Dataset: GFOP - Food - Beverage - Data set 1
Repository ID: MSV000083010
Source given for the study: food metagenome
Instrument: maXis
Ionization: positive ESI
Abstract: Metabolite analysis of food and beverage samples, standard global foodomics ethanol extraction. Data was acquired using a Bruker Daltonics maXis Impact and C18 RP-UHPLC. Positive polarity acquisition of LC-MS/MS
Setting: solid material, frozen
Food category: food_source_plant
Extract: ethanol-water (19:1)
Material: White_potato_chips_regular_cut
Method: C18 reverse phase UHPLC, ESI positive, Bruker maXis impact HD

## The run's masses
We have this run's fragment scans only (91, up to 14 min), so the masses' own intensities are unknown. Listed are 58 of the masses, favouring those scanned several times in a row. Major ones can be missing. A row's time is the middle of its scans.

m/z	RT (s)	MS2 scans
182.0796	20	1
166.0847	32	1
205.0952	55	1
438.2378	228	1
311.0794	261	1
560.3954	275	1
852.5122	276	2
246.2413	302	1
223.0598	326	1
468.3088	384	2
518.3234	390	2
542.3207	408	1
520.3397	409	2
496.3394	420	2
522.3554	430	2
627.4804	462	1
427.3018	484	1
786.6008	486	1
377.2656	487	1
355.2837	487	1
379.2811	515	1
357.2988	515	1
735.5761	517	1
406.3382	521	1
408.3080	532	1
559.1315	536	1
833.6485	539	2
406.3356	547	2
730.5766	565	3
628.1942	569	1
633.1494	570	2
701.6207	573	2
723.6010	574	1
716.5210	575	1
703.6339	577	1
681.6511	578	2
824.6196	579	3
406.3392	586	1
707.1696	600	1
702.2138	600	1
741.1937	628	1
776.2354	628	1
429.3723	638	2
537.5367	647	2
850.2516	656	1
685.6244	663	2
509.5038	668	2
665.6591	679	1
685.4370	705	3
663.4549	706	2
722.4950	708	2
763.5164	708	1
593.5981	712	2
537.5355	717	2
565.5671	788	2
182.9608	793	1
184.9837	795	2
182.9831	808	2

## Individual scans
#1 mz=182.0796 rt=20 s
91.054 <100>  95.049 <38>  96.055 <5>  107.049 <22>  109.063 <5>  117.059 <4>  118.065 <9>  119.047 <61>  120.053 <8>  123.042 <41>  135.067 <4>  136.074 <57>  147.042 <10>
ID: [M+H]+ of Tyrosine (C9H11NO3); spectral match. NC(Cc1ccc(O)cc1)C(=O)O The isomer 3-Hydroxyphenylalanine (NC(Cc1cccc(O)c1)C(=O)O) fits about as well. Compound class: Organic acids and derivatives / Carboxylic acids and derivatives.
Assigned peaks:
91.054 C7H7+ (loss of C2H5NO3)
95.049 C6H7O+ (loss of C3H5NO2)
107.049 C7H7O+ (loss of C2H5NO2)
119.047 C8H7O+ (loss of CH5NO2)
123.042 C7H7O2+ (loss of C2H5NO)
136.074 C8H10NO+ (loss of CH2O2)

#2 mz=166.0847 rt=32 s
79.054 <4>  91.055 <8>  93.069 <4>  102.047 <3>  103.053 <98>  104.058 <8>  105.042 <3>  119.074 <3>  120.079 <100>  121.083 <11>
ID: [M+H]+ of Phenylalanine (C9H11NO2); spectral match. NC(Cc1ccccc1)C(=O)O. Class: Carboxylic acids and derivatives.
Assigned peaks:
79.054 C6H7+ from *c1ccccc1
91.055 C7H7+ benzyl/tropylium
93.069 C7H9+ from *Cc1ccccc1
103.053 C8H7+ (loss of CH5NO2)
120.079 C8H10N+ phenylalanine immonium

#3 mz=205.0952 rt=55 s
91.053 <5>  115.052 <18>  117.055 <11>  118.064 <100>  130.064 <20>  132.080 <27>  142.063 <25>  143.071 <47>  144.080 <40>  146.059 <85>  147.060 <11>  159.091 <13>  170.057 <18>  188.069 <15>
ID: [M+H]+ of Tryptophan (C11H12N2O2); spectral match. c1ccc2c(CC(N)C(=O)O)c[nH]c2c1. Class: Organoheterocyclic compounds > Indoles and derivatives.
Assigned peaks:
91.053 C7H7+
115.052 C9H7+ (loss of C2H6N2O2)
118.064 C8H8N+ from *c1c[nH]c2ccccc12
130.064 C9H8N+ indolylmethyl (quinolinium)
132.080 C9H10N+ from *Cc1c[nH]c2ccccc12
142.063 C10H8N+ (loss of CH5NO2)
144.080 C10H10N+ (loss of CH3NO2)
146.059 C9H8NO+ (loss of C2H5NO)
159.091 C10H11N2+ tryptophan immonium
170.057 C11H8NO+ (loss of H2O + NH3)
188.069 C11H10NO2+ (loss of NH3)

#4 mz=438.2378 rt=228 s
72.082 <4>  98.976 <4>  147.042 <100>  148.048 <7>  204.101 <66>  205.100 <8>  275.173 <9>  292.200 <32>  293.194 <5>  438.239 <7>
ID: Formula C25H31N3O4, ion [M+H]+. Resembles Dicoumaroyl Spermidine (O=C(C=Cc1ccc(O)cc1)NCCCCNCCCNC(=O)C=Cc1ccc(O)cc1) but not peak for peak; possibly an isomer. Belongs to Benzene and substituted derivatives.
Assigned peaks:
72.082 C4H10N+
147.042 C9H7O2+
204.101 C12H14NO2+
275.173 C16H23N2O2+
438.239 C25H32N3O4+ (precursor)

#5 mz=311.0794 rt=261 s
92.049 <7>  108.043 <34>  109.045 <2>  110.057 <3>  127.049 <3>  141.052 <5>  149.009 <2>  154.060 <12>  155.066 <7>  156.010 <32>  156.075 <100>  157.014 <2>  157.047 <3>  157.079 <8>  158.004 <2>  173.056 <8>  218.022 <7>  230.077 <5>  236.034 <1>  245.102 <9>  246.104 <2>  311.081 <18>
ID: [M+H]+ of C12H14N4O4S, probably Sulfadimethoxine, COc1cc(NS(=O)(=O)c2ccc(N)cc2)nc(OC)n1. Estimated probability 0.79. Class: Benzene and substituted derivatives.
Assigned peaks:
92.049 C6H6N+ from *c1ccc(N)cc1
108.043 C6H6NO+
154.060 C6H8N3O2+ from *Nc1cc(OC)nc(OC)n1
156.010 C6H6NO2S+ from *S(=O)(=O)c1ccc(N)cc1
156.075 C6H10N3O2+ from *Nc1cc(OC)nc(OC)n1
173.056 C6H9N2O4+
218.022 C6H8N3O4S+ from *S(=O)(=O)Nc1cc(OC)nc(OC)n1
245.102 C12H13N4O2+ (loss of H2O2S)
311.081 C12H15N4O4S+ (precursor)
Chance of each structure for C12H14N4O4S [M+H]+:
Sulfadimethoxine, COc1cc(NS(=O)(=O)c2ccc(N)cc2)nc(OC)n1: 79%
sulphamoprine, COc1cc(OC)nc(NS(=O)(=O)c2ccc(N)cc2)n1: 9%
Sulfadoxine, COc1ncnc(NS(=O)(=O)c2ccc(N)cc2)c1OC: 5%
other: 7%

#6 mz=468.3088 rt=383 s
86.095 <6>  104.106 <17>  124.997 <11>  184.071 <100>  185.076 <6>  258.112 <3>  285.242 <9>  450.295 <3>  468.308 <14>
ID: lysophosphatidylcholine; LPC 14:0; C22H46NO7P; [M+H]+.
Assigned peaks:
86.095 C5H12N+
104.106 C5H14NO+
124.997 C2H6O4P+
285.242 C17H33O3+
468.308 C22H47NO7P+ (precursor)

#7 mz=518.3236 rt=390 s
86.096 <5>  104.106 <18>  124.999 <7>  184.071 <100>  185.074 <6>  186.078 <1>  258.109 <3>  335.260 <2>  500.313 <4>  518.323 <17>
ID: LPC 18:3, C26H48NO7P, [M+H]+; lysophosphatidylcholine by its class-specific fragments.
Assigned peaks:
86.096 C5H12N+
104.106 C5H14NO+
124.999 C2H6O4P+
518.323 C26H49NO7P+ (precursor)

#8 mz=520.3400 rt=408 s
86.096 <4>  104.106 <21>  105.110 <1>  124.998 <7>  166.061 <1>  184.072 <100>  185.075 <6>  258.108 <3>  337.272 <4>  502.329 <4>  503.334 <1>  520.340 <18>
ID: lysophosphatidylcholine; LPC 18:2; C26H50NO7P; [M+H]+.
Assigned peaks:
104.106 C5H14NO+
124.998 C2H6O4P+
520.340 C26H51NO7P+ (precursor)

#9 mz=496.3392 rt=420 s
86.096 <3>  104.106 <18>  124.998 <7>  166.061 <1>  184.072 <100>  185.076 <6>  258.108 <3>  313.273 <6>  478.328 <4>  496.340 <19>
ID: Level 3: LPC 16:0 | C24H50NO7P | [M+H]+.
Assigned peaks:
104.106 C5H14NO+
124.998 C2H6O4P+
313.273 C19H37O3+
478.328 C24H49NO6P+ (loss of H2O)
496.340 C24H51NO7P+ (precursor)

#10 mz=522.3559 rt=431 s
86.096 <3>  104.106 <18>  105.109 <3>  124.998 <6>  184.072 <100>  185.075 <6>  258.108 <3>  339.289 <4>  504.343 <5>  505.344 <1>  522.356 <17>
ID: [M+H]+ of LPC 18:1, C26H52NO7P (rule-based lipid annotation). Double-bond position and branching are not determined.
Assigned peaks:
104.106 C5H14NO+
124.998 C2H6O4P+
504.343 C26H51NO6P+ (loss of H2O)
522.356 C26H53NO7P+ (precursor)

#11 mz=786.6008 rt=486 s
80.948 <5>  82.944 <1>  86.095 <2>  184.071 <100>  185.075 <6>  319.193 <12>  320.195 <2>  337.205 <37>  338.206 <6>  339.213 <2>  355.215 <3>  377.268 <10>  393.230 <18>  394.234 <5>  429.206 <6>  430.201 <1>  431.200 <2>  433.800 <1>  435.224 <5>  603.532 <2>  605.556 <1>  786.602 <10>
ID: Lipid: PC 36:2 (C44H84NO8P, [M+H]+).
Assigned peaks:
377.268 C23H37O4+
786.602 C44H85NO8P+ (precursor)

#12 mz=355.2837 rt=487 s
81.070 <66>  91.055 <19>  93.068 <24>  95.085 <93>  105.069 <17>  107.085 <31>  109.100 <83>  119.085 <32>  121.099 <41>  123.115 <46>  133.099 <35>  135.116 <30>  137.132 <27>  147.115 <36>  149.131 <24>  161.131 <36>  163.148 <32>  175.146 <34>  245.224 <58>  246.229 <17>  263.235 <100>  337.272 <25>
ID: Ion C21H39O4+, likely [M+H]+ of C21H38O4; structure open. Estimated probability 0.95.
Assigned peaks:
81.070 C6H9+
91.055 C7H7+
93.068 C7H9+
95.085 C7H11+
105.069 C8H9+
107.085 C8H11+
109.100 C8H13+
119.085 C9H11+
121.099 C9H13+
123.115 C9H15+
133.099 C10H13+
135.116 C10H15+
137.132 C10H17+
147.115 C11H15+
149.131 C11H17+
161.131 C12H17+
163.148 C12H19+
175.146 C13H19+
245.224 C18H29+
263.235 C18H31O+ (loss of C3H8O3)
337.272 C21H37O3+ (loss of H2O)

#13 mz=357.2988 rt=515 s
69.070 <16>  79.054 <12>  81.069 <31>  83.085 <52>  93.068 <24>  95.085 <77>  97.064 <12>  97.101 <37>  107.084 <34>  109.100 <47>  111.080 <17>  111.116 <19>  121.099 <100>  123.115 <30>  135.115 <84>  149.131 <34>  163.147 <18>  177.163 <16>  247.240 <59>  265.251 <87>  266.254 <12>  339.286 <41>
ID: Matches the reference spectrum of MG 18:1: C21H40O4, ion [M+H]+. Belongs to monoacylglycerol.
Assigned peaks:
81.069 C6H9+
83.085 C6H11+
93.068 C7H9+
95.085 C7H11+
97.064 C6H9O+
97.101 C7H13+
107.084 C8H11+
109.100 C8H13+
111.080 C7H11O+
111.116 C8H15+
121.099 C9H13+
123.115 C9H15+
135.115 C10H15+
149.131 C11H17+
163.147 C12H19+
177.163 C13H21+
247.240 C18H31+
265.251 C18H33O+ (loss of C3H8O3)
339.286 C21H39O3+ (loss of H2O)

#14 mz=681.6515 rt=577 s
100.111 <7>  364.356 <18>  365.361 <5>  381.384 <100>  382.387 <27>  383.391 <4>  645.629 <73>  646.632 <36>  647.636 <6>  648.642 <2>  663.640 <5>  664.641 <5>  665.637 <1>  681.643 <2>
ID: Tentatively CCCCCCC(O)CCCCCCCCCCC(=O)NCCCCCCNC(=O)CCCCCCCCCCC(O)CCCCCC or a related isomer (C42H84N2O4, [M+H]+). Estimated probability 0.51. Class: Fatty Acyls.
Assigned peaks:
100.111 C6H14N+
364.356 C24H46NO+
381.384 C24H49N2O+
645.629 C42H81N2O2+ (loss of 2 H2O)
663.640 C42H83N2O3+ (loss of H2O)
681.643 C42H85N2O4+ (precursor)

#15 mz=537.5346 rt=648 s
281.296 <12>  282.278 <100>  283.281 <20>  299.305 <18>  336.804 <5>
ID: Tentatively N-[2-(hexadecanoylamino)ethyl]hexadecanamide, CCCCCCCCCCCCCCCC(=O)NCCNC(=O)CCCCCCCCCCCCCCC or a related isomer (C34H68N2O2, [M+H]+). Estimated probability 0.68. Class: Fatty Acyls.
Assigned peaks:
281.296 C18H37N2+
282.278 C18H36NO+
299.305 C18H39N2O+

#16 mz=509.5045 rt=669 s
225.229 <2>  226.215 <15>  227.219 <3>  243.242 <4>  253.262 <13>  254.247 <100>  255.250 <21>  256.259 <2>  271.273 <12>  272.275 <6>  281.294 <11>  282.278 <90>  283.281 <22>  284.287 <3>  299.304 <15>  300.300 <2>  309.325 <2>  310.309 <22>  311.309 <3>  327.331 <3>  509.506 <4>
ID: Tentatively N-[2-(tetradecanoylamino)ethyl]hexadecanamide, CCCCCCCCCCCCCCCC(=O)NCCNC(=O)CCCCCCCCCCCCC or a related isomer (C32H64N2O2, [M+H]+). Estimated probability 0.50. Class: Fatty Acyls.
Assigned peaks:
226.215 C14H28NO+
243.242 C14H31N2O+
253.262 C16H33N2+
254.247 C16H32NO+
271.273 C16H35N2O+
281.294 C18H37N2+
282.278 C18H36NO+
299.304 C18H39N2O+
310.309 C20H40NO+
509.506 C32H65N2O2+ (precursor)

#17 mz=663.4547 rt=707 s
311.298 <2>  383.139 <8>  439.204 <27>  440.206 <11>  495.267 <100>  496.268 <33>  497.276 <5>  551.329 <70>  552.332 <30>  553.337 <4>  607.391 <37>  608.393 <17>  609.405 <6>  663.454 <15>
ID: Level 2: Tris(2,4-di-tert-butylphenyl)phosphate | C42H63O4P | [M+H]+ | CC(C)(C)c1ccc(OP(=O)(Oc2ccc(C(C)(C)C)cc2C(C)(C)C)Oc2ccc(C(C)(C)C)cc2C(C)(C)C)c(C(C)(C)C)c1. Compound class: Organic acids and derivatives > Organic phosphoric acids and derivatives.
Assigned peaks:
383.139 C22H24O4P+
439.204 C26H32O4P+
495.267 C30H40O4P+
497.276 C30H42O4P+
551.329 C34H48O4P+
607.391 C38H56O4P+ (loss of C4H8)
663.454 C42H64O4P+ (precursor)

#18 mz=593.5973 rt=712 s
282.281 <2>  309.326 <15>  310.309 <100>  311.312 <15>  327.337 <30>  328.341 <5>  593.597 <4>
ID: [M+H]+ of C38H76N2O2; probably CCCCCCCCCCCCCCCCCC(=O)NCCNC(=O)CCCCCCCCCCCCCCCCC or a near isomer. Estimated probability 0.75. Class: Fatty Acyls.
Assigned peaks:
309.326 C20H41N2+
310.309 C20H40NO+
327.337 C20H43N2O+
593.597 C38H77N2O2+ (precursor)

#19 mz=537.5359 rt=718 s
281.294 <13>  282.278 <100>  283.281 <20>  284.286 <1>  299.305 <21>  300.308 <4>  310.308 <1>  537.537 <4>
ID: Tentatively N-[2-(hexadecanoylamino)ethyl]hexadecanamide, CCCCCCCCCCCCCCCC(=O)NCCNC(=O)CCCCCCCCCCCCCCC or a related isomer (C34H68N2O2, [M+H]+). Estimated probability 0.68. Class: Fatty Acyls.
Assigned peaks:
281.294 C18H37N2+
282.278 C18H36NO+
299.305 C18H39N2O+
537.537 C34H69N2O2+ (precursor)

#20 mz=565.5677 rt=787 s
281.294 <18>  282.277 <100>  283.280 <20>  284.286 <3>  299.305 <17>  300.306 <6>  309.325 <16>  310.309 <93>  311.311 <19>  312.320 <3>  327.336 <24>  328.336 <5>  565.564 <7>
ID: Tentatively N-[2-(hexadecanoylamino)ethyl]octadecanamide, CCCCCCCCCCCCCCCCCC(=O)NCCNC(=O)CCCCCCCCCCCCCCC or a related isomer (C36H72N2O2, [M+H]+). A better scan would help confirm this. Estimated probability 0.69.
Assigned peaks:
281.294 C18H37N2+
282.277 C18H36NO+
299.305 C18H39N2O+
309.325 C20H41N2+
310.309 C20H40NO+
327.336 C20H43N2O+
565.564 C36H73N2O2+ (precursor)

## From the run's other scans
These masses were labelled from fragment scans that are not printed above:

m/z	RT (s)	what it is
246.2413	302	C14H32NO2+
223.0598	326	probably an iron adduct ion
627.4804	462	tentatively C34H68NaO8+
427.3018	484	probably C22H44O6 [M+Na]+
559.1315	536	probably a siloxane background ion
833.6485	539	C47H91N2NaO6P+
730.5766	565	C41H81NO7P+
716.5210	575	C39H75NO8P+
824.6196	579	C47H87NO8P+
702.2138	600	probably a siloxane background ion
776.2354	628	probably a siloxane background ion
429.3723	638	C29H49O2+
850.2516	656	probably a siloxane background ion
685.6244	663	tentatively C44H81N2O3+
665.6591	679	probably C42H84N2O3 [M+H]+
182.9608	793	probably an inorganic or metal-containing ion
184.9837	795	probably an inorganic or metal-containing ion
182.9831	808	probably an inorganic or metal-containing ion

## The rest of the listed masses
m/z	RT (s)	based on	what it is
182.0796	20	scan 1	putatively Tyrosine or an isomer, C9H11NO3 [M+H]+
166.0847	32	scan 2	putatively Phenylalanine, C9H11NO2 [M+H]+
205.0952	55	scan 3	putatively Tryptophan, C11H12N2O2 [M+H]+
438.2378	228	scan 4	tentatively Dicoumaroyl Spermidine or an isomer, C25H31N3O4 [M+H]+
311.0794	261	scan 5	likely Sulfadimethoxine, C12H14N4O4S [M+H]+, often an added standard
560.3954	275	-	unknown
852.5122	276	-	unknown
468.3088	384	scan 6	LPC 14:0, C22H46NO7P [M+H]+
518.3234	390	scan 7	LPC 18:3, C26H48NO7P [M+H]+
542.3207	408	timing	probably [M+Na]+ of the molecule that gives 520.3397 (LPC 18:2)
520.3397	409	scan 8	LPC 18:2, C26H50NO7P [M+H]+
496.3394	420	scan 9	LPC 16:0, C24H50NO7P [M+H]+
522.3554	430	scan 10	LPC 18:1, C26H52NO7P [M+H]+
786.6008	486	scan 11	PC 36:2, C44H84NO8P [M+H]+
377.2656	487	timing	probably [M+Na]+ of the molecule that gives 355.2837 (C21H38O4)
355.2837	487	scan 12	probably C21H38O4 [M+H]+
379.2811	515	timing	probably [M+Na]+ of the molecule that gives 357.2988 (putatively MG 18:1)
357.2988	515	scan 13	putatively MG 18:1, C21H40O4 [M+H]+
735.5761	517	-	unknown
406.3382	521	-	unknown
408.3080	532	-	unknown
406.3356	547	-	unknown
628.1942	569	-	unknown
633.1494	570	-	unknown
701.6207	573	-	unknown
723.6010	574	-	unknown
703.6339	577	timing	probably [M+Na]+ of the molecule that gives 681.6511 (C42H84N2O4), usually a lab contaminant
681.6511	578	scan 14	tentatively CCCCCCC(O)CCCCCCCCCCC(=O)NCCCCCCNC(=O)CCCCCCCCCCC(O)CCCCCC or an isomer, C42H84N2O4 [M+H]+, usually a lab contaminant
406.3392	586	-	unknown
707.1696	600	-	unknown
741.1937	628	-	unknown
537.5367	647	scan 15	tentatively N-[2-(hexadecanoylamino)ethyl]hexadecanamide or an isomer, C34H68N2O2 [M+H]+, usually a lab contaminant
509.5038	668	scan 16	tentatively N-[2-(tetradecanoylamino)ethyl]hexadecanamide or an isomer, C32H64N2O2 [M+H]+, usually a lab contaminant
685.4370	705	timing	probably [M+Na]+ of the molecule that gives 663.4549 (putatively Tris(2,4-di-tert-butylphenyl)phosphate), usually a lab contaminant
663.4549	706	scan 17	putatively Tris(2,4-di-tert-butylphenyl)phosphate, C42H63O4P [M+H]+, usually a lab contaminant
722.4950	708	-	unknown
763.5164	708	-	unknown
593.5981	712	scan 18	likely CCCCCCCCCCCCCCCCCC(=O)NCCNC(=O)CCCCCCCCCCCCCCCCC or an isomer, C38H76N2O2 [M+H]+, usually a lab contaminant
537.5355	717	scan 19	tentatively N-[2-(hexadecanoylamino)ethyl]hexadecanamide or an isomer, C34H68N2O2 [M+H]+, usually a lab contaminant
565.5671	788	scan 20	tentatively N-[2-(hexadecanoylamino)ethyl]octadecanamide or an isomer, C36H72N2O2 [M+H]+, usually a lab contaminant

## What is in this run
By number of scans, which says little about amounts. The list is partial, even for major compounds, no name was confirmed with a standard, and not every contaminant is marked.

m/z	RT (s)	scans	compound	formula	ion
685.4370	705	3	putatively Tris(2,4-di-tert-butylphenyl)phosphate, usually a lab contaminant	C42H63O4P	probably [M+Na]+
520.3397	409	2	LPC 18:2	C26H50NO7P	[M+H]+
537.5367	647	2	tentatively N-[2-(hexadecanoylamino)ethyl]hexadecanamide or an isomer, usually a lab contaminant	C34H68N2O2	[M+H]+
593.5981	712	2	likely CCCCCCCCCCCCCCCCCC(=O)NCCNC(=O)CCCCCCCCCCCCCCCCC or an isomer, usually a lab contaminant	C38H76N2O2	[M+H]+
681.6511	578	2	tentatively CCCCCCC(O)CCCCCCCCCCC(=O)NCCCCCCNC(=O)CCCCCCCCCCC(O)CCCCCC or an isomer, usually a lab contaminant	C42H84N2O4	[M+H]+
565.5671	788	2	tentatively N-[2-(hexadecanoylamino)ethyl]octadecanamide or an isomer, usually a lab contaminant	C36H72N2O2	[M+H]+
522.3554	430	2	LPC 18:1	C26H52NO7P	[M+H]+
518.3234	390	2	LPC 18:3	C26H48NO7P	[M+H]+
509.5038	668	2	tentatively N-[2-(tetradecanoylamino)ethyl]hexadecanamide or an isomer, usually a lab contaminant	C32H64N2O2	[M+H]+
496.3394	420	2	LPC 16:0	C24H50NO7P	[M+H]+
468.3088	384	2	LPC 14:0	C22H46NO7P	[M+H]+
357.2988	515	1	putatively MG 18:1	C21H40O4	[M+H]+
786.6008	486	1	PC 36:2	C44H84NO8P	[M+H]+
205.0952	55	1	putatively Tryptophan	C11H12N2O2	[M+H]+
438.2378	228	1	tentatively Dicoumaroyl Spermidine or an isomer	C25H31N3O4	[M+H]+
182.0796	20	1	putatively Tyrosine or an isomer	C9H11NO3	[M+H]+
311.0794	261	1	likely Sulfadimethoxine, often an added standard	C12H14N4O4S	[M+H]+
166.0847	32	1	putatively Phenylalanine	C9H11NO2	[M+H]+